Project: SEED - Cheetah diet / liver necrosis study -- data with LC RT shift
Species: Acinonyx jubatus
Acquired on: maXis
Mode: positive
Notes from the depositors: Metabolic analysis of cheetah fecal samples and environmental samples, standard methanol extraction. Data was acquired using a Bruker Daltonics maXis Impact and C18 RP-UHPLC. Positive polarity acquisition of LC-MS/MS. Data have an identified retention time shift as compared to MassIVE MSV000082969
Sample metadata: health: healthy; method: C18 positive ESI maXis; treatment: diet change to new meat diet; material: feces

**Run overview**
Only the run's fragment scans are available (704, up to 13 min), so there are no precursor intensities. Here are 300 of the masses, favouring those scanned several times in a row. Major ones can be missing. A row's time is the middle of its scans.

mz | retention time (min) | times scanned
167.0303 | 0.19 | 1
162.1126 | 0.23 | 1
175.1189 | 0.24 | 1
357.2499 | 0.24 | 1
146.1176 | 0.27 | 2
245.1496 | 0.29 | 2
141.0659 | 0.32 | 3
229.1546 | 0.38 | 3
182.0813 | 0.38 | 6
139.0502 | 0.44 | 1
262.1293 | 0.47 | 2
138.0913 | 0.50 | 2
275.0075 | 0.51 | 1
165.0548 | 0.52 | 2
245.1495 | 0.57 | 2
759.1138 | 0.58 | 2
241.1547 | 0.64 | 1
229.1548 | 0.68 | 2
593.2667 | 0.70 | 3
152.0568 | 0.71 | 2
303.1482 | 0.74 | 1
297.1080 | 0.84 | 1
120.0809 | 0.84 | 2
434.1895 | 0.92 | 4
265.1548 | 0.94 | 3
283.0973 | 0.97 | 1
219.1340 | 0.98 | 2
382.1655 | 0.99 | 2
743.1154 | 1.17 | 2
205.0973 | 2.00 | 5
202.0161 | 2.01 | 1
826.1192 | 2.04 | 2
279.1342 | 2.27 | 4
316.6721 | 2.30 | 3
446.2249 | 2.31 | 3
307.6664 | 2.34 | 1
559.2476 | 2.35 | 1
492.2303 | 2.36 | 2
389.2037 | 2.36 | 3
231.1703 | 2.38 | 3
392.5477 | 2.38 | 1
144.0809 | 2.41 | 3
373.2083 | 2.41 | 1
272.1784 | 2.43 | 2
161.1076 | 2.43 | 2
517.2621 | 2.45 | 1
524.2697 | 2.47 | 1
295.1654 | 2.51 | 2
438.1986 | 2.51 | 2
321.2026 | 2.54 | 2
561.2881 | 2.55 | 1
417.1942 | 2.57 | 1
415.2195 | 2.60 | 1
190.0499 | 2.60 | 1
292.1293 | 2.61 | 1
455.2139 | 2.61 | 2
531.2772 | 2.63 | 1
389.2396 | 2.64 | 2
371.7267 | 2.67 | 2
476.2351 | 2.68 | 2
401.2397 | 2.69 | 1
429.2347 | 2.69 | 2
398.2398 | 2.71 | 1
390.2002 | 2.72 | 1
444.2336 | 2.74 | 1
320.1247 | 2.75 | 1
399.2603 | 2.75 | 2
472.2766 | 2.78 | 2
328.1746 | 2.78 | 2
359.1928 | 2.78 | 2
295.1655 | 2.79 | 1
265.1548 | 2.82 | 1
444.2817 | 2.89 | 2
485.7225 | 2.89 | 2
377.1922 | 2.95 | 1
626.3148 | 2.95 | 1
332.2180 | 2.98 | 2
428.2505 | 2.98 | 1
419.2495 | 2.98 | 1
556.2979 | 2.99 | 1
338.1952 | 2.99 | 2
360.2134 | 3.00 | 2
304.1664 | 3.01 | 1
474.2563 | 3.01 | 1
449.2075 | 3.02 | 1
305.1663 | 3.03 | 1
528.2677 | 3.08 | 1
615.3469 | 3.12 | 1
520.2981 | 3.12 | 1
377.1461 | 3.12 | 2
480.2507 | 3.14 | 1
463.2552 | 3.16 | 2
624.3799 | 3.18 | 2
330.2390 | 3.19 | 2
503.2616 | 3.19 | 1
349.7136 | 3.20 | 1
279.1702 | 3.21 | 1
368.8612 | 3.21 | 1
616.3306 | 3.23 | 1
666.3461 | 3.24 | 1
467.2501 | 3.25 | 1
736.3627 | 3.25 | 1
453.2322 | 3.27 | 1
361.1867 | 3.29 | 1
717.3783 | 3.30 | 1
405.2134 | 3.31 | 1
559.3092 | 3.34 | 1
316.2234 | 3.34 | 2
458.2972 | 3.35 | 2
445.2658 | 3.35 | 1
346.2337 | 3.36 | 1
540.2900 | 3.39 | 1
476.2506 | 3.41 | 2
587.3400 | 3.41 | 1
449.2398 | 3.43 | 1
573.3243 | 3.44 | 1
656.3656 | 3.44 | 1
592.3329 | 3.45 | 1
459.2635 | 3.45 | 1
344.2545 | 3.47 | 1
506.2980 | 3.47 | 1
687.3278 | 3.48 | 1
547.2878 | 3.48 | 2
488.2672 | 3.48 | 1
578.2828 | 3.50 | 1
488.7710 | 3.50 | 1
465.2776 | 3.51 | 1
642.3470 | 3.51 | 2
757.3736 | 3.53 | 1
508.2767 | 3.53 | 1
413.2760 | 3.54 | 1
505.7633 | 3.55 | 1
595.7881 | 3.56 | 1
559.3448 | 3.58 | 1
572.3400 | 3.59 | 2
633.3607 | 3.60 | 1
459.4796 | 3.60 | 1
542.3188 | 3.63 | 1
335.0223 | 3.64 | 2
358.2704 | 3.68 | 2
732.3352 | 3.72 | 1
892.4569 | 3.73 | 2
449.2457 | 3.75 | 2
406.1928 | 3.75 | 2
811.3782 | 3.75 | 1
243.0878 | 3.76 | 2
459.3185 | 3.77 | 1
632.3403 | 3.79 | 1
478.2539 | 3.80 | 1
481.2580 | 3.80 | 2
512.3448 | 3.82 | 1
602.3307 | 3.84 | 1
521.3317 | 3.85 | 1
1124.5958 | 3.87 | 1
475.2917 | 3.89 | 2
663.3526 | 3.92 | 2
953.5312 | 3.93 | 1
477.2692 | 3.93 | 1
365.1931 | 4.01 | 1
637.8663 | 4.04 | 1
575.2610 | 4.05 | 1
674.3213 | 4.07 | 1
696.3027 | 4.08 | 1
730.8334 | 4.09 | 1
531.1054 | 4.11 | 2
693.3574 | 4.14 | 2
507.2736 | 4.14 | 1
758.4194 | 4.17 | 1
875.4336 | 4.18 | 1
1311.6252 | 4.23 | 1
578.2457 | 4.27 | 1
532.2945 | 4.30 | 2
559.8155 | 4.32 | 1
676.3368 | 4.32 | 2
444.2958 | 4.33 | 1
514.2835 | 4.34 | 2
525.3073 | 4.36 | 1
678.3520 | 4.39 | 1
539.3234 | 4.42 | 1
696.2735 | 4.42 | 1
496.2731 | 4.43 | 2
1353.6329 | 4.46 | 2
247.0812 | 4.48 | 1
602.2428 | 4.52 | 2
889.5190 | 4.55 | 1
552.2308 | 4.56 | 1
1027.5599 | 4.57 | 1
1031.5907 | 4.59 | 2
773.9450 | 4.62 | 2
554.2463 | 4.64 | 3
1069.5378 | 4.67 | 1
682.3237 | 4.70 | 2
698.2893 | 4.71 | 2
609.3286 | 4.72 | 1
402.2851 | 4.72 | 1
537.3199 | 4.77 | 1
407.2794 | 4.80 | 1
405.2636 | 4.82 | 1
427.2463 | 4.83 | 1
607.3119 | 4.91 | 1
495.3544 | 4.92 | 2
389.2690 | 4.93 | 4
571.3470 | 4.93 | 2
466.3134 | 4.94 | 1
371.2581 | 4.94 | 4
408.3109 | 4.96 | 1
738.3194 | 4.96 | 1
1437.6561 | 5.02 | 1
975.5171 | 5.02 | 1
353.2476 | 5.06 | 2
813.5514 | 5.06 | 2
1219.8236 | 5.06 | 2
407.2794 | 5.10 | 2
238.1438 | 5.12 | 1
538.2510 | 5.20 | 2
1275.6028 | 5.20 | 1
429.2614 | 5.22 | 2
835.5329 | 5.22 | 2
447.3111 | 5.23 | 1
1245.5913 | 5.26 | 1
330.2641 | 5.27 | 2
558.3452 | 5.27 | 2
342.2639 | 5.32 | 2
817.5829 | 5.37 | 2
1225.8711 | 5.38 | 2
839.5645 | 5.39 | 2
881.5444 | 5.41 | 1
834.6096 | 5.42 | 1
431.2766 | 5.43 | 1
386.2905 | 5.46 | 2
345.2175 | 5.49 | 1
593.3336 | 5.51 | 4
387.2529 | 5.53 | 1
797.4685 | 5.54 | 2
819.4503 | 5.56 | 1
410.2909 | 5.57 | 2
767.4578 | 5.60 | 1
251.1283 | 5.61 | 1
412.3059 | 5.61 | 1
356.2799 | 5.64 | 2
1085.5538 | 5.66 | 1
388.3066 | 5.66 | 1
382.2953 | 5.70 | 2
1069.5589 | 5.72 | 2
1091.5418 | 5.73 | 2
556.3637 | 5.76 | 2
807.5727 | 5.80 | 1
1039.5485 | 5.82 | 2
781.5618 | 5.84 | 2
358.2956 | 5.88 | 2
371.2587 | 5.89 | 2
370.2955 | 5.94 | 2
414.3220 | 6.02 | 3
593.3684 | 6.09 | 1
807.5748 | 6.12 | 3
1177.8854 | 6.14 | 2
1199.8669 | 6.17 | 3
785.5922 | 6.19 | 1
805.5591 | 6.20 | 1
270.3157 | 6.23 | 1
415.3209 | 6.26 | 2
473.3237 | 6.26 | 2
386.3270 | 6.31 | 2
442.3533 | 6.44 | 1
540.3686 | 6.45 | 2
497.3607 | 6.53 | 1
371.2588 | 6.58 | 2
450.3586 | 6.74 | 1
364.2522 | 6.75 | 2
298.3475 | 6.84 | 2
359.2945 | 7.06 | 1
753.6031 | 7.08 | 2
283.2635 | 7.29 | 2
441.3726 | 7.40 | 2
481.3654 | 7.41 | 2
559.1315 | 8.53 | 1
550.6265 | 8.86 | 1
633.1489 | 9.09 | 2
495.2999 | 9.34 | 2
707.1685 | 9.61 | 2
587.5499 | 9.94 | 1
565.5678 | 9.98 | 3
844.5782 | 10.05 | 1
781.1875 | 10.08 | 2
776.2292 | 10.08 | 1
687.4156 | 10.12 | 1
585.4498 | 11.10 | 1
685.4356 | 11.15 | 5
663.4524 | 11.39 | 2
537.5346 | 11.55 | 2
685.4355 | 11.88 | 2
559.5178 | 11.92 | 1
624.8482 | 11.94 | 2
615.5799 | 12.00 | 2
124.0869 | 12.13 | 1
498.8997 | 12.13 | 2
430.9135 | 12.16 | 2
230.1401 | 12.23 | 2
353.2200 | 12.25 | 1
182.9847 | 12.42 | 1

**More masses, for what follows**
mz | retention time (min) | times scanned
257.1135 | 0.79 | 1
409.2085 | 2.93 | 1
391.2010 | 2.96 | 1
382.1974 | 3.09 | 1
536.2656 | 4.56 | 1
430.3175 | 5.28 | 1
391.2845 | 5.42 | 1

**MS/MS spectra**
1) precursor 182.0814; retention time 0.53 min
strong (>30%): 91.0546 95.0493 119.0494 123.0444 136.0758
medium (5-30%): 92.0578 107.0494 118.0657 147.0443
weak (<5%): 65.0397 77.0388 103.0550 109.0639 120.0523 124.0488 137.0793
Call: Putatively Tyrosine (C9H11NO3, [M+H]+): NC(Cc1ccc(O)cc1)C(=O)O.
Assigned peaks:
m/z 77.0388 C6H5+ phenyl
m/z 91.0546 C7H7+ benzyl/tropylium
m/z 95.0493 C6H7O+ loss of C3H5NO2
m/z 103.0550 C8H7+ loss of CH5NO3
m/z 107.0494 C7H7O+ hydroxybenzyl
m/z 118.0657 C8H8N+ loss of CH2O2 + H2O
m/z 119.0494 C8H7O+ loss of CH5NO2
m/z 123.0444 C7H7O2+ loss of C2H5NO
m/z 136.0758 C8H10NO+ tyrosine immonium
m/z 147.0443 C9H7O2+ loss of H2O + NH3

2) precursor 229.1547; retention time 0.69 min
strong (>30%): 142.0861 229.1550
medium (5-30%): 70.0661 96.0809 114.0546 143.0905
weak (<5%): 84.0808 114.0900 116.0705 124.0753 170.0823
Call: [M]+ of C11H21N2O3; best candidate, uncertain: Tmap, CC(C(=O)N1CCCC1C(=O)[O-])[N+](C)(C)C. (p = 0.68).
Assigned peaks:
m/z 70.0661 C4H8N+
m/z 96.0809 C6H10N+
m/z 114.0546 C5H8NO2+
m/z 124.0753 C7H10NO+
m/z 142.0861 C7H12NO2+ loss of C4H9NO
m/z 229.1550 C11H21N2O3+ (precursor)
Candidates, with the chance of each:
Tmap, CC(C(=O)N1CCCC1C(=O)[O-])[N+](C)(C)C as [M]+: 0.68
C[N+](C)(C)CCC(=O)N1CCCC1C(=O)O as [M]+ (in silico): 0.03
other: 0.29

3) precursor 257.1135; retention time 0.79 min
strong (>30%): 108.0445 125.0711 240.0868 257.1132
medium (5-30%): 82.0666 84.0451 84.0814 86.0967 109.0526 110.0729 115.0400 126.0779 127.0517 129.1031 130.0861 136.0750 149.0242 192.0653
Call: [M+H]+ of C11H16N2O5; best candidate, uncertain: 1-(beta-Ribofuranosyl)-1,4-dihydronicotinamide, NC(=O)C1=CN(C2OC(CO)C(O)C2O)C=CC1. (p = 0.54).
Assigned peaks:
m/z 84.0451 C4H6NO+
m/z 84.0814 C5H10N+
m/z 86.0967 C5H12N+
m/z 108.0445 C6H6NO+
m/z 109.0526 C6H7NO+•
m/z 115.0400 C5H7O3+
m/z 125.0711 C6H9N2O+
m/z 129.1031 C6H13N2O+
m/z 130.0861 C6H12NO2+
m/z 136.0750 C8H10NO+
m/z 149.0242 C8H5O3+
m/z 192.0653 C10H10NO3+
m/z 240.0868 C11H14NO5+ loss of NH3
m/z 257.1132 C11H17N2O5+ (precursor)
Candidates for C11H16N2O5 [M+H]+, with the chance of each:
1-(beta-Ribofuranosyl)-1,4-dihydronicotinamide, NC(=O)C1=CN(C2OC(CO)C(O)C2O)C=CC1: 0.54
NC(=O)C1=CN(C2(O)COC(CO)C2O)C=CC1: 0.03
other: 0.43

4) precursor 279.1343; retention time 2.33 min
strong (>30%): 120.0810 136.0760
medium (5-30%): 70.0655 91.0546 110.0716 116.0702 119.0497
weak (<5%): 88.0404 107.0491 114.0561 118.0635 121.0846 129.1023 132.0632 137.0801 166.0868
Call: [M+H]+ of C14H18N2O4. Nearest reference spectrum tyrosyl-proline, C(=O)(C(N)Cc1ccc(O)cc1)N1CCCC1C(=O)O; the fit is partial, so an isomer is as likely.
Assigned peaks:
m/z 70.0655 C4H8N+
m/z 91.0546 C7H7+
m/z 114.0561 C5H8NO2+
m/z 116.0702 C5H10NO2+
m/z 119.0497 C8H7O+
m/z 120.0810 C8H10N+
m/z 136.0760 C8H10NO+

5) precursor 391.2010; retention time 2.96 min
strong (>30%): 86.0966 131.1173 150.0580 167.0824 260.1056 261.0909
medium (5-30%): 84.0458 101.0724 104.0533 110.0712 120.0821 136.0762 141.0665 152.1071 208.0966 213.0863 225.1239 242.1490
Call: [M+H]+ of C16H30N4O5S; a weak lead is Leu-Gln-Met, CSCCC(NC(=O)C(CCC(N)=O)NC(=O)C(N)CC(C)C)C(=O)O or something close to it. (p = 0.52).
Assigned peaks:
m/z 86.0966 C5H12N+
m/z 104.0533 C4H10NS+
m/z 110.0712 C5H8N3+
m/z 131.1173 C6H15N2O+
m/z 136.0762 C8H10NO+
m/z 141.0665 C6H9N2O2+
m/z 150.0580 C5H12NO2S+
m/z 152.1071 C9H14NO+
m/z 167.0824 C8H11N2O2+
m/z 208.0966 C11H14NO3+
m/z 213.0863 C9H13N2O4+
m/z 225.1239 C11H17N2O3+
m/z 261.0909 C10H17N2O4S+
Candidates for C16H30N4O5S [M+H]+, with the chance of each:
Leu-Gln-Met, CSCCC(NC(=O)C(CCC(N)=O)NC(=O)C(N)CC(C)C)C(=O)O: 0.18
Ile-Gln-Met, CCC(C)C(N)C(=O)NC(CCC(N)=O)C(=O)NC(CCSC)C(=O)O: 0.05
other: 0.77

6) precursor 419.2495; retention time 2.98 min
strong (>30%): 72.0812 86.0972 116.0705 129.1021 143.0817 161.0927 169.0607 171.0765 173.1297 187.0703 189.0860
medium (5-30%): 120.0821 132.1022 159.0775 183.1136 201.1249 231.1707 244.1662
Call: [M+H]+ of C18H34N4O7; a weak lead is CC(C)CC(NC(=O)C(NC(=O)C(NC(=O)C(N)CO)C(C)O)C(C)C)C(=O)O or something close to it. (p = 0.51).
Assigned peaks:
m/z 72.0812 C4H10N+
m/z 86.0972 C5H12N+
m/z 116.0705 C5H10NO2+
m/z 129.1021 C6H13N2O+
m/z 132.1022 C6H14NO2+
m/z 143.0817 C6H11N2O2+
m/z 159.0775 C6H11N2O3+
m/z 161.0927 C6H13N2O3+
m/z 169.0607 C7H9N2O3+
m/z 171.0765 C7H11N2O3+
m/z 183.1136 C9H15N2O2+
m/z 231.1707 C11H23N2O3+
m/z 244.1662 C11H22N3O3+
Candidates for C18H34N4O7 [M+H]+, with the chance of each:
CC(C)CC(NC(=O)C(NC(=O)C(NC(=O)C(N)CO)C(C)O)C(C)C)C(=O)O: 0.22
CCC(C)C(NC(=O)C(NC(=O)C(NC(=O)C(N)CO)C(C)O)C(C)C)C(=O)O (in silico): 0.04
other: 0.74

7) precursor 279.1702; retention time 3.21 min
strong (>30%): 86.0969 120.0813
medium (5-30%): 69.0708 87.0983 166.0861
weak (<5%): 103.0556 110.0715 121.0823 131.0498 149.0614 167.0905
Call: C15H22N2O3, seen as [M+H]+. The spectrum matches H-Leu-Phe-OH, c1ccccc1CC(NC(=O)C(N)CC(C)C)C(=O)O (MSI level 2). A positional isomer or stereoisomer could give the same spectrum.
Assigned peaks:
m/z 69.0708 C5H9+
m/z 86.0969 C5H12N+
m/z 120.0813 C8H10N+
m/z 166.0861 C9H12NO2+

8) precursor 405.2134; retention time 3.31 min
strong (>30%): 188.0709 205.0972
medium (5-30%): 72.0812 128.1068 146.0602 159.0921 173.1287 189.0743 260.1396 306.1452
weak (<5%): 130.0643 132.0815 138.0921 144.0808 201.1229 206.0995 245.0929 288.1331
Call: [M+H]+ of C20H28N4O5; probably CC(C)C(N)C(=O)NC(C(=O)NC(Cc1c[nH]c2ccccc12)C(=O)O)C(C)O or a near isomer. (p = 0.73).
Assigned peaks:
m/z 72.0812 C4H10N+
m/z 128.1068 C7H14NO+
m/z 138.0921 C8H12NO+
m/z 144.0808 C10H10N+
m/z 146.0602 C9H8NO+
m/z 159.0921 C10H11N2+
m/z 173.1287 C8H17N2O2+
m/z 188.0709 C11H10NO2+
m/z 201.1229 C9H17N2O3+
m/z 205.0972 C11H13N2O2+
m/z 245.0929 C13H13N2O3+
m/z 260.1396 C14H18N3O2+
m/z 306.1452 C15H20N3O4+ loss of C5H9NO

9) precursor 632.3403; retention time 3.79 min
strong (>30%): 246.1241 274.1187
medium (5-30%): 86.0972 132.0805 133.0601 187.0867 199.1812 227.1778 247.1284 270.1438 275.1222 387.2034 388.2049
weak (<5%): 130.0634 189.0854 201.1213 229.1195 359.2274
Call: [M+H]+ of C30H45N7O8; a weak lead is CCC(C)C(NC(=O)C(CC(C)C)NC(=O)C(Cc1c[nH]c2ccccc12)NC(=O)C(N)CO)C(=O)NC(CC(N)=O)C(=O)O or something close to it. (p = 0.52).
Assigned peaks:
m/z 86.0972 C5H12N+
m/z 132.0805 C9H10N+
m/z 133.0601 C4H9N2O3+
m/z 187.0867 C11H11N2O+
m/z 199.1812 C11H23N2O+
m/z 246.1241 C13H16N3O2+
m/z 274.1187 C14H16N3O3+
m/z 387.2034 C20H27N4O4+
Candidates for C30H45N7O8 [M+H]+, with the chance of each:
CCC(C)C(NC(=O)C(CC(C)C)NC(=O)C(Cc1c[nH]c2ccccc12)NC(=O)C(N)CO)C(=O)NC(CC(N)=O)C(=O)O: 0.13
CC(C)CC(NC(=O)C(CC(C)C)NC(=O)C(Cc1c[nH]c2ccccc12)NC(=O)C(N)CO)C(=O)NC(CC(N)=O)C(=O)O (in silico): 0.04
other: 0.83

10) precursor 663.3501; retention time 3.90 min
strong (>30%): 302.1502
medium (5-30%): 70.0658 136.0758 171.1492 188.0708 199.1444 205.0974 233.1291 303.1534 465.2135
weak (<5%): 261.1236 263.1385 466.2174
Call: [M+H]+ of C35H46N6O7; probably Tynorphin, CC(C)C(N)C(=O)NC(C(=O)NC(Cc1ccc(O)cc1)C(=O)N1CCCC1C(=O)NC(Cc1c[nH]c2ccccc12)C(=O)O)C(C)C or a near isomer. (p = 0.76).
Assigned peaks:
m/z 70.0658 C4H8N+
m/z 136.0758 C8H10NO+
m/z 171.1492 C9H19N2O+
m/z 188.0708 C11H10NO2+
m/z 199.1444 C10H19N2O2+
m/z 205.0974 C11H13N2O2+
m/z 233.1291 C13H17N2O2+
m/z 261.1236 C14H17N2O3+
m/z 302.1502 C16H20N3O3+
m/z 465.2135 C25H29N4O5+

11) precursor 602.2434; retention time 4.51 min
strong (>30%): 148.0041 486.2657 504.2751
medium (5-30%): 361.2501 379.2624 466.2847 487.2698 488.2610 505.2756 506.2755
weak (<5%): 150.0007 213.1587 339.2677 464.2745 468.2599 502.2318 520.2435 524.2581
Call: Level 2: C26H45NO9S2 | [M+Na]+ | CC(CCC(=O)NCCS(=O)(=O)O)C1CCC2C3CCC4CC(OS(=O)(=O)O)CCC4(C)C3CC(O)C12C The isomer CC(CCC(=O)NCCS(=O)(=O)O)C1CCC2C3C(O)CC4CC(OS(=O)(=O)O)CCC4(C)C3CCC12C fits about as well.
Assigned peaks:
m/z 339.2677 C24H35O+
m/z 466.2847 C22H44NO7S+
m/z 486.2657 C25H42O7S+•
m/z 504.2751 C26H43NNaO5S+ loss of H2O4S

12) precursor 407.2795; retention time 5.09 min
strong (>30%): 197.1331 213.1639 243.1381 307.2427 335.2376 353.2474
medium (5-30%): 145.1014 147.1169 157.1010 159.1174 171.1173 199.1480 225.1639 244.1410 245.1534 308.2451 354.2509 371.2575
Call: [M+H]+, C24H38O5, CC(CCC(=O)O)C1CCC2C3C(O)CC4CC(O)CCC4(C)C3CC(=O)C12C, 3-alpha-7-beta-12-keto [level 2].
Assigned peaks:
m/z 145.1014 C11H13+
m/z 147.1169 C11H15+
m/z 157.1010 C12H13+
m/z 159.1174 C12H15+
m/z 171.1173 C13H15+
m/z 197.1331 C15H17+
m/z 199.1480 C15H19+
m/z 213.1639 C16H21+
m/z 245.1534 C16H21O2+
m/z 307.2427 C23H31+
m/z 335.2376 C24H31O+
m/z 353.2474 C24H33O2+ loss of 3 H2O
m/z 371.2575 C24H35O3+ loss of 2 H2O

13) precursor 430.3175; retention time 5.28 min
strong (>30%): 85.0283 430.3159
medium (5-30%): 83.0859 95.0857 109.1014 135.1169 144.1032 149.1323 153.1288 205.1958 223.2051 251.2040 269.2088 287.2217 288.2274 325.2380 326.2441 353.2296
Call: acylcarnitine; CAR 16:1;O2; C23H43NO6; [M+H]+. The places of the oxygens and of any double bond are not determined.
Assigned peaks:
m/z 83.0859 C6H11+
m/z 85.0283 C4H5O2+
m/z 95.0857 C7H11+
m/z 109.1014 C8H13+
m/z 135.1169 C10H15+
m/z 149.1323 C11H17+
m/z 205.1958 C15H25+
m/z 223.2051 C15H27O+
m/z 287.2217 C16H31O4+
m/z 325.2380 C19H33O4+
m/z 430.3159 C23H44NO6+ (precursor)

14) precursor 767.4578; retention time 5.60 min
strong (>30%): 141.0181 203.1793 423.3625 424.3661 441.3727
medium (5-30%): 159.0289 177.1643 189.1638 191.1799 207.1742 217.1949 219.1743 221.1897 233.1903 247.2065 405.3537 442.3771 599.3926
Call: [M+H]+ of C41H66O13; probably Soyasaponin IV, CC1(C)CC(O)C2(C)CCC3(C)C(=CCC4C5(C)CCC(OC6OC(C(=O)O)C(O)C(O)C6OC6OCC(O)C(O)C6O)C(C)(CO)C5CCC43C)C2C1 or a near isomer. (p = 0.85).
Assigned peaks:
m/z 141.0181 C6H5O4+
m/z 159.0289 C6H7O5+
m/z 177.1643 C13H21+
m/z 189.1638 C14H21+
m/z 191.1799 C14H23+
m/z 203.1793 C15H23+
m/z 207.1742 C14H23O+
m/z 217.1949 C16H25+
m/z 219.1743 C15H23O+
m/z 221.1897 C15H25O+
m/z 233.1903 C16H25O+
m/z 247.2065 C17H27O+
m/z 423.3625 C30H47O+
m/z 441.3727 C30H49O2+
Candidates for C41H66O13 [M+H]+, with the chance of each:
Soyasaponin IV, CC1(C)CC(O)C2(C)CCC3(C)C(=CCC4C5(C)CCC(OC6OC(C(=O)O)C(O)C(O)C6OC6OCC(O)C(O)C6O)C(C)(CO)C5CCC43C)C2C1: 0.31
CC1(C)CC(O)C2(C)CCC3(C)C(=CCC4C5(C)CCC(OC6OC(C(=O)O)C(O)C(O)C6OC6OC(CO)C(O)C6O)C(C)(CO)C5CCC43C)C2C1: 0.05
other: 0.64

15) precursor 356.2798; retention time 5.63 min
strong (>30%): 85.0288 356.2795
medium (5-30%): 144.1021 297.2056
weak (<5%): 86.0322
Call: Level 3: CAR 13:1 | C20H37NO4 | [M+H]+.
Assigned peaks:
m/z 85.0288 C4H5O2+
m/z 144.1021 C7H14NO2+
m/z 297.2056 C17H29O4+ loss of C3H9N
m/z 356.2795 C20H38NO4+ (precursor)

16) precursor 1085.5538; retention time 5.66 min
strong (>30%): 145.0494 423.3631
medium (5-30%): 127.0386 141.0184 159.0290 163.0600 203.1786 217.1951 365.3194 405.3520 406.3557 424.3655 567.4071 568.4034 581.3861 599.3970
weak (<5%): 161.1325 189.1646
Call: [M+H]+ of C54H84O22; a weak lead is CC1=C(O)C(=O)CC(OC2CC(C)(C)CC3C4=CCC5C6(C)CCC(OC7OC(C(=O)O)C(O)C(O)C7OC7OC(CO)C(O)C(O)C7OC7OC(CO)C(O)C(O)C7O)C(C)(CO)C6CCC5(C)C4(C)CCC23C)O1 or something close to it. (p = 0.70).
Assigned peaks:
m/z 127.0386 C6H7O3+
m/z 141.0184 C6H5O4+
m/z 145.0494 C6H9O4+
m/z 159.0290 C6H7O5+
m/z 161.1325 C12H17+
m/z 163.0600 C6H11O5+
m/z 189.1646 C14H21+
m/z 217.1951 C16H25+
m/z 405.3520 C30H45+
m/z 423.3631 C30H47O+

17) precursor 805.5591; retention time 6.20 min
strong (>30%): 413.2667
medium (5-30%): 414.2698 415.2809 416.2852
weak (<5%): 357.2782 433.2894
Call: [M+Na]+ of C48H78O8; a weak lead is CC(CCC(=O)O)C1CCC2C3C(O)CC4CC(OC(=O)CCC(C)C5CCC6C7C(O)CC8CC(O)CCC8(C)C7CC(O)C56C)CCC4(C)C3CCC12C or something close to it. Another ion of the same compound would help confirm this. (p = 0.51).
Assigned peaks:
m/z 413.2667 C24H38NaO4+

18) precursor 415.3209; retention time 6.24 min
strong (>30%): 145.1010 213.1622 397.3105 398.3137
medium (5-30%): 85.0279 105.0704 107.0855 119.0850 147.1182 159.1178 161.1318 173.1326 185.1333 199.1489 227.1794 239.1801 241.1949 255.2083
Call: [M+H-2H2O]+, C27H46O5, CC(CCCC(C)C1CCC2C3C(O)CC4CC(O)CCC4(C)C3CC(O)C12C)C(=O)O, trihydroxycholestanoic acid [level 2] Isomers are not excluded.
Assigned peaks:
m/z 105.0704 C8H9+
m/z 107.0855 C8H11+
m/z 119.0850 C9H11+
m/z 145.1010 C11H13+
m/z 159.1178 C12H15+
m/z 161.1318 C12H17+
m/z 173.1326 C13H17+
m/z 185.1333 C14H17+
m/z 199.1489 C15H19+
m/z 227.1794 C17H23+
m/z 239.1801 C18H23+
m/z 241.1949 C18H25+
m/z 397.3105 C27H41O2+ loss of H2O

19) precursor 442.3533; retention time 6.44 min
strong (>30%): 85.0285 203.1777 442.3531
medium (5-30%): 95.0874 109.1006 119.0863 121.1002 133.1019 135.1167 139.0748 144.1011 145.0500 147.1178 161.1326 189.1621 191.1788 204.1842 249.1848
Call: Level 3: CAR 18:1;O | C25H47NO5 | [M+H]+. The places of the oxygens and of any double bond are not determined.
Assigned peaks:
m/z 85.0285 C4H5O2+
m/z 109.1006 C8H13+
m/z 119.0863 C9H11+
m/z 133.1019 C10H13+
m/z 135.1167 C10H15+
m/z 139.0748 C8H11O2+
m/z 145.0500 C6H9O4+
m/z 147.1178 C11H15+
m/z 161.1326 C12H17+
m/z 191.1788 C14H23+
m/z 442.3531 C25H48NO5+ (precursor)

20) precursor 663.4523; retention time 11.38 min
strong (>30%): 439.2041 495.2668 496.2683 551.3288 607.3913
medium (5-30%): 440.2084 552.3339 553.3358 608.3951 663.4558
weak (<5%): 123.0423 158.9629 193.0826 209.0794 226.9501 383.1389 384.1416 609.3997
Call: Putatively Tris(2,4-di-tert-butylphenyl)phosphate (C42H63O4P, [M+H]+): CC(C)(C)c1ccc(OP(=O)(Oc2ccc(C(C)(C)C)cc2C(C)(C)C)Oc2ccc(C(C)(C)C)cc2C(C)(C)C)c(C(C)(C)C)c1 Regioisomers cannot be ruled out by MS2.
Assigned peaks:
m/z 439.2041 C26H32O4P+
m/z 495.2668 C30H40O4P+
m/z 551.3288 C34H48O4P+
m/z 607.3913 C38H56O4P+ loss of C4H8
m/z 663.4558 C42H64O4P+ (precursor)

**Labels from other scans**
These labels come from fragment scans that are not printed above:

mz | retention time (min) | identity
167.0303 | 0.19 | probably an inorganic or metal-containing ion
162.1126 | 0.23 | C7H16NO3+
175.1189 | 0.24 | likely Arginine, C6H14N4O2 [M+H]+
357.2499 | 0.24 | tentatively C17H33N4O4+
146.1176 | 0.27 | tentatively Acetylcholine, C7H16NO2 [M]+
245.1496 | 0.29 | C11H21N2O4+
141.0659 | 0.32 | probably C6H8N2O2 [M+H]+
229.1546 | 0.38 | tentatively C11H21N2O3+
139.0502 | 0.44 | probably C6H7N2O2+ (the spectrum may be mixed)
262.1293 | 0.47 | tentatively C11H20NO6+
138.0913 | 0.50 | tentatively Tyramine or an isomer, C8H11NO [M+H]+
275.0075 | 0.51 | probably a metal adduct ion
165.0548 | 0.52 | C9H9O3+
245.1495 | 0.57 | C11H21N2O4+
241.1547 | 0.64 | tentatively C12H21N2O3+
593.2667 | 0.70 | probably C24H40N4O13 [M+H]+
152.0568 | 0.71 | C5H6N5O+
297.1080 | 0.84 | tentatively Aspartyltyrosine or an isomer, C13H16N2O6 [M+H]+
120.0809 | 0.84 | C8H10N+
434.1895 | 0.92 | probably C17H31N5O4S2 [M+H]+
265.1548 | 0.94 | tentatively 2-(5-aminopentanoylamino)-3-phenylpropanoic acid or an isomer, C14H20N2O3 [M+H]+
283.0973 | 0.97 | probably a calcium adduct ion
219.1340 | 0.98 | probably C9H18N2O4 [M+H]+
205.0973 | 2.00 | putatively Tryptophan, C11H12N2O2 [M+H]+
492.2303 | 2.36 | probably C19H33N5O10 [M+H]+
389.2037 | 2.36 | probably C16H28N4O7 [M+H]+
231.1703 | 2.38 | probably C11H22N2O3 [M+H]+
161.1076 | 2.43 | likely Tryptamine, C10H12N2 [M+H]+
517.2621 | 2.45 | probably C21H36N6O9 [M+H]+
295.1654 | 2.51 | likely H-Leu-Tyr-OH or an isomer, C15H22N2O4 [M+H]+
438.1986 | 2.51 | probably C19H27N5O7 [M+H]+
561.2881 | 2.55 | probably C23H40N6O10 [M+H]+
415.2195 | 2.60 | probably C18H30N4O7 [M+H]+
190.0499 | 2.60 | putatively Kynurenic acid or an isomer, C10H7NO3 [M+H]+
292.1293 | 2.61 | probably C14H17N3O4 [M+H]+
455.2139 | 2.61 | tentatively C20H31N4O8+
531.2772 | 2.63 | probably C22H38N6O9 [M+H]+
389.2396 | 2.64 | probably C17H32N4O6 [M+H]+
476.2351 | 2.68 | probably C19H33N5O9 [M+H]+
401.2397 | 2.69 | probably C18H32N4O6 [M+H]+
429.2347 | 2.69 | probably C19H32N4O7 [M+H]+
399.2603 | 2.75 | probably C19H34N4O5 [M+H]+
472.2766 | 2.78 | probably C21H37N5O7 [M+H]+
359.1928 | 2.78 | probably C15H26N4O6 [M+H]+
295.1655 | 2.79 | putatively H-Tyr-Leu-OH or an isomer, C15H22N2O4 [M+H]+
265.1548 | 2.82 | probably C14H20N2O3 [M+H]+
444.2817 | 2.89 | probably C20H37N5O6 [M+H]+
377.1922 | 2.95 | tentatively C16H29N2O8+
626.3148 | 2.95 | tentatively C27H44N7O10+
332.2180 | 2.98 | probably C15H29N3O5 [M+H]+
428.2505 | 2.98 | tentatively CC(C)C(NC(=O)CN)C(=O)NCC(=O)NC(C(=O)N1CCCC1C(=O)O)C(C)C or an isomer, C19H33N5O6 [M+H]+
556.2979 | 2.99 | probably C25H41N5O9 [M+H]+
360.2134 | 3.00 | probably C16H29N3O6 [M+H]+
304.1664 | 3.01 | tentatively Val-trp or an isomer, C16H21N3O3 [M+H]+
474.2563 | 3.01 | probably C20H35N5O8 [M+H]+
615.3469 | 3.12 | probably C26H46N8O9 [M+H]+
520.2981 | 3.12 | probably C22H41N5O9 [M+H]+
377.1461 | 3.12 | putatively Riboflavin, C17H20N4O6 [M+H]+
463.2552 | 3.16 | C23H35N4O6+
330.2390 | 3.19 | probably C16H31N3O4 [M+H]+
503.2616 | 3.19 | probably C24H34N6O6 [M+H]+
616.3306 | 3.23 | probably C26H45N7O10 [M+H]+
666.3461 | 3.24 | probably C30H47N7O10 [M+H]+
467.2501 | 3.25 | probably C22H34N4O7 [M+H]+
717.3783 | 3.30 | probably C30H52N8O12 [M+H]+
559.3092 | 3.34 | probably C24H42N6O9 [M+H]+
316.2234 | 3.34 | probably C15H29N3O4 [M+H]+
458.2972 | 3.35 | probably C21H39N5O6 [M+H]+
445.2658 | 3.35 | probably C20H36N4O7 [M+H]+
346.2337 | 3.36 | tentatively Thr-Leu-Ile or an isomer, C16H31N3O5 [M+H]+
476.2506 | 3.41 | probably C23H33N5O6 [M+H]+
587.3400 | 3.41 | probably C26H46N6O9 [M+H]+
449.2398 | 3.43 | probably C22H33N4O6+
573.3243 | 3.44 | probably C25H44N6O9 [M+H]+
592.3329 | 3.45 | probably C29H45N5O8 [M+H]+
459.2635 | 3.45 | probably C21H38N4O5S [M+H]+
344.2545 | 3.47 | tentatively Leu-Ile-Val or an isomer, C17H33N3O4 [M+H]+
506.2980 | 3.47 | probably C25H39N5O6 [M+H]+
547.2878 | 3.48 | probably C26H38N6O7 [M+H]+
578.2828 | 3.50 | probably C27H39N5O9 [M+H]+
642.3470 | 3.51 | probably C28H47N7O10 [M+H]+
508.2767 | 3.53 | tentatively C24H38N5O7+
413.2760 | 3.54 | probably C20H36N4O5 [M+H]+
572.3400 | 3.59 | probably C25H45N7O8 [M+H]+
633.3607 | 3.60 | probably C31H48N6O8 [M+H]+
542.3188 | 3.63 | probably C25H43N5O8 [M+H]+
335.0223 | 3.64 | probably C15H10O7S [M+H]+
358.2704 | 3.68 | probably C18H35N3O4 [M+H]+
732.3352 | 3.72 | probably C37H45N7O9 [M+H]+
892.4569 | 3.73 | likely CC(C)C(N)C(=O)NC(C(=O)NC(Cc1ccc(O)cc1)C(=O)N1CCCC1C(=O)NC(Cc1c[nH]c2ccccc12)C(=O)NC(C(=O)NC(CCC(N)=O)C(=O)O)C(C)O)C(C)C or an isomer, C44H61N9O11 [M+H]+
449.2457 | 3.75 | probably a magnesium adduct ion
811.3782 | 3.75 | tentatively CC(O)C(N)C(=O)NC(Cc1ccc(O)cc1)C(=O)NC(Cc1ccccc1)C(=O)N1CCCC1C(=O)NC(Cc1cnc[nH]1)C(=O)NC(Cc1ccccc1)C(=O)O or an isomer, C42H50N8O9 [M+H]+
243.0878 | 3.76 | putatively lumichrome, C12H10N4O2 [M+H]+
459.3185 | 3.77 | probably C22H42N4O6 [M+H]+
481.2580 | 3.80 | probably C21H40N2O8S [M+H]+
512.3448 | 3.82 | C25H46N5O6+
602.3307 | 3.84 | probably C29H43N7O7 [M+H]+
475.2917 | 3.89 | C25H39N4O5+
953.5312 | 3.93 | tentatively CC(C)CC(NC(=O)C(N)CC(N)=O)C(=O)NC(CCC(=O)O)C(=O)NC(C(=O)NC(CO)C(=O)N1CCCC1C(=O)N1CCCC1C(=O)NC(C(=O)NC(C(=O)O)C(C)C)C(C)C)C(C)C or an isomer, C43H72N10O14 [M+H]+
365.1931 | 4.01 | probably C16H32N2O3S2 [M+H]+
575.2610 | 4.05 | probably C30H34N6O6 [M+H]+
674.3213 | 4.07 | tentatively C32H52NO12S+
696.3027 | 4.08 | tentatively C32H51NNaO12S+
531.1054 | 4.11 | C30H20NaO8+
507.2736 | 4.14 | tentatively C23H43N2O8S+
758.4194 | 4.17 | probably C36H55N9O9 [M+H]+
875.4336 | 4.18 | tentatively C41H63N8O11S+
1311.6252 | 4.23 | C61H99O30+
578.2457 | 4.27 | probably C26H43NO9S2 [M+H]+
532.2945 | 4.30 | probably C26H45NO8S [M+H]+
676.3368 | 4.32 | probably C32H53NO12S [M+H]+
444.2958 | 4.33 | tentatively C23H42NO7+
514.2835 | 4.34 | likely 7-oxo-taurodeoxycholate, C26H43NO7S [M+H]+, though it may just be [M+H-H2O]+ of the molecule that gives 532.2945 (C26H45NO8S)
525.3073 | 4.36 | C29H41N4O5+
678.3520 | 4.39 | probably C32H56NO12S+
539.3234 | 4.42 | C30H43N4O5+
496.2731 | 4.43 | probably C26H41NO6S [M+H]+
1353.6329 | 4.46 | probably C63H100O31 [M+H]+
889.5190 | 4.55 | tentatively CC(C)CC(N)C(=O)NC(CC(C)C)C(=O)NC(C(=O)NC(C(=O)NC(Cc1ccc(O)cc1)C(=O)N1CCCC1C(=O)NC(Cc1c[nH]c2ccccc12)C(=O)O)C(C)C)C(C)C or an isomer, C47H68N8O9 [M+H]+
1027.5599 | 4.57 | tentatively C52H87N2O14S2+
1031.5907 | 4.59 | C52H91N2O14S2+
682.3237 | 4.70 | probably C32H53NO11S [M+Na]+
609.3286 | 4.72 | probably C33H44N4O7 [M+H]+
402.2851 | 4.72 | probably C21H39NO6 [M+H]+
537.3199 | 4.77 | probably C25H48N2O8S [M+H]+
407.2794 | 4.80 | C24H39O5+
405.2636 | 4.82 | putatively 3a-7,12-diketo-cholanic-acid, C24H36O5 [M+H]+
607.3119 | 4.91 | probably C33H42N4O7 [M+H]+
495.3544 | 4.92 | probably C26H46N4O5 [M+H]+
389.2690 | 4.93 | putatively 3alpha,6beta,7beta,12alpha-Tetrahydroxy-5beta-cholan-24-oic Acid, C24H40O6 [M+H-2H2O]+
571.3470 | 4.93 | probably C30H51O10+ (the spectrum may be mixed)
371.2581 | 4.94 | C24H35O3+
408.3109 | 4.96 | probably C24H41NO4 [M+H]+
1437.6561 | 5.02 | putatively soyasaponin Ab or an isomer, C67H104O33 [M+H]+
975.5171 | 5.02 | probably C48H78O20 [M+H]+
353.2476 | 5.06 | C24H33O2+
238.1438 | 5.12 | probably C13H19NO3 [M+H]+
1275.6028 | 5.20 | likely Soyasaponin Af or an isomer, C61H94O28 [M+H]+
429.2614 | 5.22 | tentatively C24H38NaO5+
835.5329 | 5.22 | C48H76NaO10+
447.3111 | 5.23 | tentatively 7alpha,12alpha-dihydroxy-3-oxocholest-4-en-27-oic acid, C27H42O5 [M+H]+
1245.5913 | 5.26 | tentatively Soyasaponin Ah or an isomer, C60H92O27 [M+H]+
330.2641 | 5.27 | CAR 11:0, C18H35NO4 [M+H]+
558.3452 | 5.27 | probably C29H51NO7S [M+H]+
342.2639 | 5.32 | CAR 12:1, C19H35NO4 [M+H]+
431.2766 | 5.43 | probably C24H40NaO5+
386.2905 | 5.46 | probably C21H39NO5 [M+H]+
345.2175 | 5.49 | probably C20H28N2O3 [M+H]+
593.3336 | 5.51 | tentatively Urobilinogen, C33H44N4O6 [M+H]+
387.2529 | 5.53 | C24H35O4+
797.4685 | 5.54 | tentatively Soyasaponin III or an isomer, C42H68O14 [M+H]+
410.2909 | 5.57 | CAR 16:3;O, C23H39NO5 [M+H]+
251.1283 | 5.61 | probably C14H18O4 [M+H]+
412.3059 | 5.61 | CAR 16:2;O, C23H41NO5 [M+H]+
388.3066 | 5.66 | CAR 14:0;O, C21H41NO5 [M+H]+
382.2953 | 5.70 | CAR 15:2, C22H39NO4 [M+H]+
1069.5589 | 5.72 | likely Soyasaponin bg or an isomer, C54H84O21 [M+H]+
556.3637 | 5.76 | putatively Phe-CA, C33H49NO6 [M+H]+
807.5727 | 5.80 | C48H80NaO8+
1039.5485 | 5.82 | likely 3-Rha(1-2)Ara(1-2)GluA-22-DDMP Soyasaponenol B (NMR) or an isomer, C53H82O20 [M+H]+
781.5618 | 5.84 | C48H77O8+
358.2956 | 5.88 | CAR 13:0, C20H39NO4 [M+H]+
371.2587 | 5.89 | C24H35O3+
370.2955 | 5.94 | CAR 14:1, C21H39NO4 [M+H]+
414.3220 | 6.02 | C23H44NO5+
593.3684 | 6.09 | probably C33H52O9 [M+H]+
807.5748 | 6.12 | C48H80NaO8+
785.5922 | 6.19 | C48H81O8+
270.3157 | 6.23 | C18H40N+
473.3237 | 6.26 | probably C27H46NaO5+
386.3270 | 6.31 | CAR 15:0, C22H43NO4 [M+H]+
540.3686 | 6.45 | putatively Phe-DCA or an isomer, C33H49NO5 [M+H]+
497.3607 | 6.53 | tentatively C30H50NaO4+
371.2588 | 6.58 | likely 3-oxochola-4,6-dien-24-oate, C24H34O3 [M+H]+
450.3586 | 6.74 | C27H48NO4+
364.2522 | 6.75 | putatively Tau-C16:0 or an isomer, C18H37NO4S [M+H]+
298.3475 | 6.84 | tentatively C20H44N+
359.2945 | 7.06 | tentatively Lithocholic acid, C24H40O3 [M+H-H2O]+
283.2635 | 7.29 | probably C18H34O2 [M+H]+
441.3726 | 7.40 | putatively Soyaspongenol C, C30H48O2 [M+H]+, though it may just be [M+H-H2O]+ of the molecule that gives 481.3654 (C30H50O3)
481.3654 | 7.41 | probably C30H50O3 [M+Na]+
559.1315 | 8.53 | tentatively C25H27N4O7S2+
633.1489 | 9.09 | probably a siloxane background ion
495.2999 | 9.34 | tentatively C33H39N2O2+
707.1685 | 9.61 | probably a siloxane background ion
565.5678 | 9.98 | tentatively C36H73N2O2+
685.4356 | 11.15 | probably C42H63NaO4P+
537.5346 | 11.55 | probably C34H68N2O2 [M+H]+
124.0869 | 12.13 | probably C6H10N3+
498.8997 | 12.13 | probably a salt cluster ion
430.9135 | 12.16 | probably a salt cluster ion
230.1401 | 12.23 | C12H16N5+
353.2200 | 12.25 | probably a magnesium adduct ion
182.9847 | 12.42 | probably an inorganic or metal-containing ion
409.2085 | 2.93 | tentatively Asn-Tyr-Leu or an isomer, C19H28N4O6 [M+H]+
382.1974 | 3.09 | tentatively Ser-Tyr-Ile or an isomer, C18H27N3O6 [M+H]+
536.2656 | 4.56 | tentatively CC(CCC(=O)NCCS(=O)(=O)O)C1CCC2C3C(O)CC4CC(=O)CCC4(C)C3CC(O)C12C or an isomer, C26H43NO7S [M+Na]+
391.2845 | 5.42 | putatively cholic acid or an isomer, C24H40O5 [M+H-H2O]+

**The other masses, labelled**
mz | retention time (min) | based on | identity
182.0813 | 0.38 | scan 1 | putatively Tyrosine, C9H11NO3 [M+H]+
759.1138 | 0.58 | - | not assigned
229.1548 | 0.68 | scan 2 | tentatively Tmap, C11H21N2O3 [M]+
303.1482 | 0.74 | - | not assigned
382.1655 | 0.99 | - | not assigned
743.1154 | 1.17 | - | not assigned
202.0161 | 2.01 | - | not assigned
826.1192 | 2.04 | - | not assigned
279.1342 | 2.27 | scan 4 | tentatively tyrosyl-proline or an isomer, C14H18N2O4 [M+H]+
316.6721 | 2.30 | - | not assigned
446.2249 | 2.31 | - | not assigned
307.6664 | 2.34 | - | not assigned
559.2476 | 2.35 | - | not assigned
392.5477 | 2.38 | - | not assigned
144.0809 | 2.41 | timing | probably [M+H-NH3]+ of the molecule that gives 161.1076 (likely Tryptamine)
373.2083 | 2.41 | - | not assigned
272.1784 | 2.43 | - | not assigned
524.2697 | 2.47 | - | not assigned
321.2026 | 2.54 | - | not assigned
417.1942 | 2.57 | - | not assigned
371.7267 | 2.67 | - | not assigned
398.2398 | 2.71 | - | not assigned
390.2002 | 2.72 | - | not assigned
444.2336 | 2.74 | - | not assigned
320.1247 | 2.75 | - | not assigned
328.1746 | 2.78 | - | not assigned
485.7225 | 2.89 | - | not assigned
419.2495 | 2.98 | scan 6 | tentatively CC(C)CC(NC(=O)C(NC(=O)C(NC(=O)C(N)CO)C(C)O)C(C)C)C(=O)O or an isomer, C18H34N4O7 [M+H]+
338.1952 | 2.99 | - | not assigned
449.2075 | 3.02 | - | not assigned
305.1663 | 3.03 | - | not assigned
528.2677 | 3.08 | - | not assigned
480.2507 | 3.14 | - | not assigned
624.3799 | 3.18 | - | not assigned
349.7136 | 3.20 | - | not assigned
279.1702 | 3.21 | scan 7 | putatively H-Leu-Phe-OH or an isomer, C15H22N2O3 [M+H]+
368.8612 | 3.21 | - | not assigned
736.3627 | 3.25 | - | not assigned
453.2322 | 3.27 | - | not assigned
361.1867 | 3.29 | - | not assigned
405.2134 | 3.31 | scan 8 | likely CC(C)C(N)C(=O)NC(C(=O)NC(Cc1c[nH]c2ccccc12)C(=O)O)C(C)O or an isomer, C20H28N4O5 [M+H]+
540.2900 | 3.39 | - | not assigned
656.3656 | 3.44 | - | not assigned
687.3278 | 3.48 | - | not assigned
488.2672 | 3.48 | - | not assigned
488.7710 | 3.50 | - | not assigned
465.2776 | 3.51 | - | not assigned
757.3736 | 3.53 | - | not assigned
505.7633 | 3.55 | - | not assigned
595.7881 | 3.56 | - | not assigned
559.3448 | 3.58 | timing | probably [M+NH4]+ of the molecule that gives 542.3188 (C25H43N5O8)
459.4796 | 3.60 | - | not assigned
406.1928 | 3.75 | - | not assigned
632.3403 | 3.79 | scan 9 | tentatively CCC(C)C(NC(=O)C(CC(C)C)NC(=O)C(Cc1c[nH]c2ccccc12)NC(=O)C(N)CO)C(=O)NC(CC(N)=O)C(=O)O or an isomer, C30H45N7O8 [M+H]+
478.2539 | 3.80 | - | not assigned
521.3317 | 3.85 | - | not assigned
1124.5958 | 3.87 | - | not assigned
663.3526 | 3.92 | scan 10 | likely Tynorphin or an isomer, C35H46N6O7 [M+H]+
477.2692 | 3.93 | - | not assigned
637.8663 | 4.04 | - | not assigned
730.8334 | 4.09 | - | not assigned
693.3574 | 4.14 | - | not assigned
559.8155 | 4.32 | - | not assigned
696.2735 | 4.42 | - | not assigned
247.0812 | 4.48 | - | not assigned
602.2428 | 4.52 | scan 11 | putatively CC(CCC(=O)NCCS(=O)(=O)O)C1CCC2C3CCC4CC(OS(=O)(=O)O)CCC4(C)C3CC(O)C12C or an isomer, C26H45NO9S2 [M+Na]+
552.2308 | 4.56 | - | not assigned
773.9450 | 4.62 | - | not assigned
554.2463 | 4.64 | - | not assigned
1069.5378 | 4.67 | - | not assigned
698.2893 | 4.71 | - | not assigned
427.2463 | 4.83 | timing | probably [M+Na]+ of the molecule that gives 405.2636 (putatively 3a-7,12-diketo-cholanic-acid)
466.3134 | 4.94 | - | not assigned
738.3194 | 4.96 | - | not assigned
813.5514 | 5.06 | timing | probably [2M+H]+ of the molecule that gives 407.2794 (putatively 3-alpha-7-beta-12-keto)
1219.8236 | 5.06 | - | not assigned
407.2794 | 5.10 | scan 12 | putatively 3-alpha-7-beta-12-keto, C24H38O5 [M+H]+
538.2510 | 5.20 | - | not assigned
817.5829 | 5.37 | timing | probably [2M+H]+ of the molecule that gives 391.2845 (putatively cholic acid or an isomer)
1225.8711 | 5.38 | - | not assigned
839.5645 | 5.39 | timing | probably [2M+Na]+ of the molecule that gives 391.2845 (putatively cholic acid or an isomer)
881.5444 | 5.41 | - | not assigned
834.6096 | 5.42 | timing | probably [2M+NH4]+ of the molecule that gives 391.2845 (putatively cholic acid or an isomer)
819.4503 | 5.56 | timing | probably [M+Na]+ of the molecule that gives 797.4685 (tentatively Soyasaponin III or an isomer)
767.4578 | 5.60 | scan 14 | likely Soyasaponin IV or an isomer, C41H66O13 [M+H]+
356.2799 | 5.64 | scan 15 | CAR 13:1, C20H37NO4 [M+H]+
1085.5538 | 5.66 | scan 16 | tentatively CC1=C(O)C(=O)CC(OC2CC(C)(C)CC3C4=CCC5C6(C)CCC(OC7OC(C(=O)O)C(O)C(O)C7OC7OC(CO)C(O)C(O)C7OC7OC(CO)C(O)C(O)C7O)C(C)(CO)C6CCC5(C)C4(C)CCC23C)O1 or an isomer, C54H84O22 [M+H]+
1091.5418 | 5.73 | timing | probably [M+Na]+ of the molecule that gives 1069.5589 (likely Soyasaponin bg or an isomer)
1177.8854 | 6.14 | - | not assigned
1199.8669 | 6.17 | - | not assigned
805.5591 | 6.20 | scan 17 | tentatively CC(CCC(=O)O)C1CCC2C3C(O)CC4CC(OC(=O)CCC(C)C5CCC6C7C(O)CC8CC(O)CCC8(C)C7CC(O)C56C)CCC4(C)C3CCC12C or an isomer, C48H78O8 [M+Na]+
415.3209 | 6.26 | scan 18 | putatively trihydroxycholestanoic acid, C27H46O5 [M+H-2H2O]+
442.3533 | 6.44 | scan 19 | CAR 18:1;O, C25H47NO5 [M+H]+
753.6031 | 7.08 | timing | probably [2M+H]+ of the molecule that gives 359.2945 (tentatively Lithocholic acid)
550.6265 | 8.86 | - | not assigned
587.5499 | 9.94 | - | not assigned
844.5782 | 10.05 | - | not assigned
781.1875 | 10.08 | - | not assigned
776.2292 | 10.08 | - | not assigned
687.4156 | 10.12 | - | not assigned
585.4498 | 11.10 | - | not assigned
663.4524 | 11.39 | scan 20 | putatively Tris(2,4-di-tert-butylphenyl)phosphate, C42H63O4P [M+H]+, usually a lab contaminant
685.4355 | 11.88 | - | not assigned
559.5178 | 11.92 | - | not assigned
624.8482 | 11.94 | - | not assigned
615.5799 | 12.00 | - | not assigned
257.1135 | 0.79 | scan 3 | tentatively 1-(beta-Ribofuranosyl)-1,4-dihydronicotinamide, C11H16N2O5 [M+H]+
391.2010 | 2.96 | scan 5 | tentatively Leu-Gln-Met or an isomer, C16H30N4O5S [M+H]+
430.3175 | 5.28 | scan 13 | CAR 16:1;O2, C23H43NO6 [M+H]+

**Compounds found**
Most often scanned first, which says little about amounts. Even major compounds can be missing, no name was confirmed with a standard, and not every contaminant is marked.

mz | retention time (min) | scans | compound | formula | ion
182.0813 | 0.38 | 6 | putatively Tyrosine | C9H11NO3 | [M+H]+
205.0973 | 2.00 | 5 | putatively Tryptophan | C11H12N2O2 | [M+H]+
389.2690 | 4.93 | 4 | putatively 3alpha,6beta,7beta,12alpha-Tetrahydroxy-5beta-cholan-24-oic Acid | C24H40O6 | [M+H-2H2O]+
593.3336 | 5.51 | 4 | tentatively Urobilinogen | C33H44N4O6 | [M+H]+
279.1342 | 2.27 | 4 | tentatively tyrosyl-proline or an isomer | C14H18N2O4 | [M+H]+
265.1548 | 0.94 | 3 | tentatively 2-(5-aminopentanoylamino)-3-phenylpropanoic acid or an isomer | C14H20N2O3 | [M+H]+
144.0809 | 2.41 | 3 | likely Tryptamine | C10H12N2 | probably [M+H-NH3]+
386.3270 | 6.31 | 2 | CAR 15:0 | C22H43NO4 | [M+H]+
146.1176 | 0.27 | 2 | tentatively Acetylcholine | C7H16NO2 | [M]+
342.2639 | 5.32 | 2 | CAR 12:1 | C19H35NO4 | [M+H]+
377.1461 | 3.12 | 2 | putatively Riboflavin | C17H20N4O6 | [M+H]+
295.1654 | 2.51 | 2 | likely H-Leu-Tyr-OH or an isomer | C15H22N2O4 | [M+H]+
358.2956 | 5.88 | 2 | CAR 13:0 | C20H39NO4 | [M+H]+
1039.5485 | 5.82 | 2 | likely 3-Rha(1-2)Ara(1-2)GluA-22-DDMP Soyasaponenol B (NMR) or an isomer | C53H82O20 | [M+H]+
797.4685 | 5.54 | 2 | tentatively Soyasaponin III or an isomer | C42H68O14 | [M+H]+
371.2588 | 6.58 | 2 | likely 3-oxochola-4,6-dien-24-oate | C24H34O3 | [M+H]+
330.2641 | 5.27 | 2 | CAR 11:0 | C18H35NO4 | [M+H]+
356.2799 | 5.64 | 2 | CAR 13:1 | C20H37NO4 | [M+H]+
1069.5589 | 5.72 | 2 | likely Soyasaponin bg or an isomer | C54H84O21 | [M+H]+
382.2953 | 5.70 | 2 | CAR 15:2 | C22H39NO4 | [M+H]+
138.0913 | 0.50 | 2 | tentatively Tyramine or an isomer | C8H11NO | [M+H]+
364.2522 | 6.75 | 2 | putatively Tau-C16:0 or an isomer | C18H37NO4S | [M+H]+
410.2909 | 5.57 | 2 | CAR 16:3;O | C23H39NO5 | [M+H]+
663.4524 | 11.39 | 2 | putatively Tris(2,4-di-tert-butylphenyl)phosphate, usually a lab contaminant | C42H63O4P | [M+H]+
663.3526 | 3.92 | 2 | likely Tynorphin or an isomer | C35H46N6O7 | [M+H]+
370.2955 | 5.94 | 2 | CAR 14:1 | C21H39NO4 | [M+H]+
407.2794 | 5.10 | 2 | putatively 3-alpha-7-beta-12-keto | C24H38O5 | [M+H]+
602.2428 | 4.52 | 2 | putatively CC(CCC(=O)NCCS(=O)(=O)O)C1CCC2C3CCC4CC(OS(=O)(=O)O)CCC4(C)C3CC(O)C12C or an isomer | C26H45NO9S2 | [M+Na]+
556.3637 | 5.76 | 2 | putatively Phe-CA | C33H49NO6 | [M+H]+
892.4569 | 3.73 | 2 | likely CC(C)C(N)C(=O)NC(C(=O)NC(Cc1ccc(O)cc1)C(=O)N1CCCC1C(=O)NC(Cc1c[nH]c2ccccc12)C(=O)NC(C(=O)NC(CCC(N)=O)C(=O)O)C(C)O)C(C)C or an isomer | C44H61N9O11 | [M+H]+
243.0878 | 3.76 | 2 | putatively lumichrome | C12H10N4O2 | [M+H]+
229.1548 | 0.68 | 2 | tentatively Tmap | C11H21N2O3 | [M]+
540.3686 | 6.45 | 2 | putatively Phe-DCA or an isomer | C33H49NO5 | [M+H]+
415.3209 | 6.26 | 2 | putatively trihydroxycholestanoic acid | C27H46O5 | [M+H-2H2O]+
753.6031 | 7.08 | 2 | tentatively Lithocholic acid | C24H40O3 | probably [2M+H]+
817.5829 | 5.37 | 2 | putatively cholic acid or an isomer | C24H40O5 | probably [2M+H]+
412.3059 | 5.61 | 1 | CAR 16:2;O | C23H41NO5 | [M+H]+
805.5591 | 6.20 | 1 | tentatively CC(CCC(=O)O)C1CCC2C3C(O)CC4CC(OC(=O)CCC(C)C5CCC6C7C(O)CC8CC(O)CCC8(C)C7CC(O)C56C)CCC4(C)C3CCC12C or an isomer | C48H78O8 | [M+Na]+
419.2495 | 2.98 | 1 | tentatively CC(C)CC(NC(=O)C(NC(=O)C(NC(=O)C(N)CO)C(C)O)C(C)C)C(=O)O or an isomer | C18H34N4O7 | [M+H]+
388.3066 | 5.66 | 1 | CAR 14:0;O | C21H41NO5 | [M+H]+
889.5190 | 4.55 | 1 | tentatively CC(C)CC(N)C(=O)NC(CC(C)C)C(=O)NC(C(=O)NC(C(=O)NC(Cc1ccc(O)cc1)C(=O)N1CCCC1C(=O)NC(Cc1c[nH]c2ccccc12)C(=O)O)C(C)C)C(C)C or an isomer | C47H68N8O9 | [M+H]+
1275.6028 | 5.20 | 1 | likely Soyasaponin Af or an isomer | C61H94O28 | [M+H]+
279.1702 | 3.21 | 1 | putatively H-Leu-Phe-OH or an isomer | C15H22N2O3 | [M+H]+
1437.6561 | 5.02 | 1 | putatively soyasaponin Ab or an isomer | C67H104O33 | [M+H]+
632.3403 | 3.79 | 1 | tentatively CCC(C)C(NC(=O)C(CC(C)C)NC(=O)C(Cc1c[nH]c2ccccc12)NC(=O)C(N)CO)C(=O)NC(CC(N)=O)C(=O)O or an isomer | C30H45N7O8 | [M+H]+
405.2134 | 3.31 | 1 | likely CC(C)C(N)C(=O)NC(C(=O)NC(Cc1c[nH]c2ccccc12)C(=O)O)C(C)O or an isomer | C20H28N4O5 | [M+H]+
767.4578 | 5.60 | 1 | likely Soyasaponin IV or an isomer | C41H66O13 | [M+H]+
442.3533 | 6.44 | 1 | CAR 18:1;O | C25H47NO5 | [M+H]+
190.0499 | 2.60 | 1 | putatively Kynurenic acid or an isomer | C10H7NO3 | [M+H]+
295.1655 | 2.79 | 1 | putatively H-Tyr-Leu-OH or an isomer | C15H22N2O4 | [M+H]+
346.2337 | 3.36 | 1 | tentatively Thr-Leu-Ile or an isomer | C16H31N3O5 | [M+H]+
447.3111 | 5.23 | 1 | tentatively 7alpha,12alpha-dihydroxy-3-oxocholest-4-en-27-oic acid | C27H42O5 | [M+H]+
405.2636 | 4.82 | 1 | putatively 3a-7,12-diketo-cholanic-acid | C24H36O5 | [M+H]+
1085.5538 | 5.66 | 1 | tentatively CC1=C(O)C(=O)CC(OC2CC(C)(C)CC3C4=CCC5C6(C)CCC(OC7OC(C(=O)O)C(O)C(O)C7OC7OC(CO)C(O)C(O)C7OC7OC(CO)C(O)C(O)C7O)C(C)(CO)C6CCC5(C)C4(C)CCC23C)O1 or an isomer | C54H84O22 | [M+H]+
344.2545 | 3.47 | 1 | tentatively Leu-Ile-Val or an isomer | C17H33N3O4 | [M+H]+
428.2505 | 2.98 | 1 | tentatively CC(C)C(NC(=O)CN)C(=O)NCC(=O)NC(C(=O)N1CCCC1C(=O)O)C(C)C or an isomer | C19H33N5O6 | [M+H]+
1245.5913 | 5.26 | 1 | tentatively Soyasaponin Ah or an isomer | C60H92O27 | [M+H]+
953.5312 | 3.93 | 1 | tentatively CC(C)CC(NC(=O)C(N)CC(N)=O)C(=O)NC(CCC(=O)O)C(=O)NC(C(=O)NC(CO)C(=O)N1CCCC1C(=O)N1CCCC1C(=O)NC(C(=O)NC(C(=O)O)C(C)C)C(C)C)C(C)C or an isomer | C43H72N10O14 | [M+H]+
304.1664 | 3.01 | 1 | tentatively Val-trp or an isomer | C16H21N3O3 | [M+H]+
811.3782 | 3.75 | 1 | tentatively CC(O)C(N)C(=O)NC(Cc1ccc(O)cc1)C(=O)NC(Cc1ccccc1)C(=O)N1CCCC1C(=O)NC(Cc1cnc[nH]1)C(=O)NC(Cc1ccccc1)C(=O)O or an isomer | C42H50N8O9 | [M+H]+
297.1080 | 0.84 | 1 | tentatively Aspartyltyrosine or an isomer | C13H16N2O6 | [M+H]+
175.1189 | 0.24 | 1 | likely Arginine | C6H14N4O2 | [M+H]+
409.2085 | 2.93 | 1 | tentatively Asn-Tyr-Leu or an isomer | C19H28N4O6 | [M+H]+
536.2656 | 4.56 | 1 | tentatively CC(CCC(=O)NCCS(=O)(=O)O)C1CCC2C3C(O)CC4CC(=O)CCC4(C)C3CC(O)C12C or an isomer | C26H43NO7S | [M+Na]+
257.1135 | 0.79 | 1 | tentatively 1-(beta-Ribofuranosyl)-1,4-dihydronicotinamide | C11H16N2O5 | [M+H]+
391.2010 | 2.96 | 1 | tentatively Leu-Gln-Met or an isomer | C16H30N4O5S | [M+H]+
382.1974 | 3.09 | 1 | tentatively Ser-Tyr-Ile or an isomer | C18H27N3O6 | [M+H]+
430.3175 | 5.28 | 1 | CAR 16:1;O2 | C23H43NO6 | [M+H]+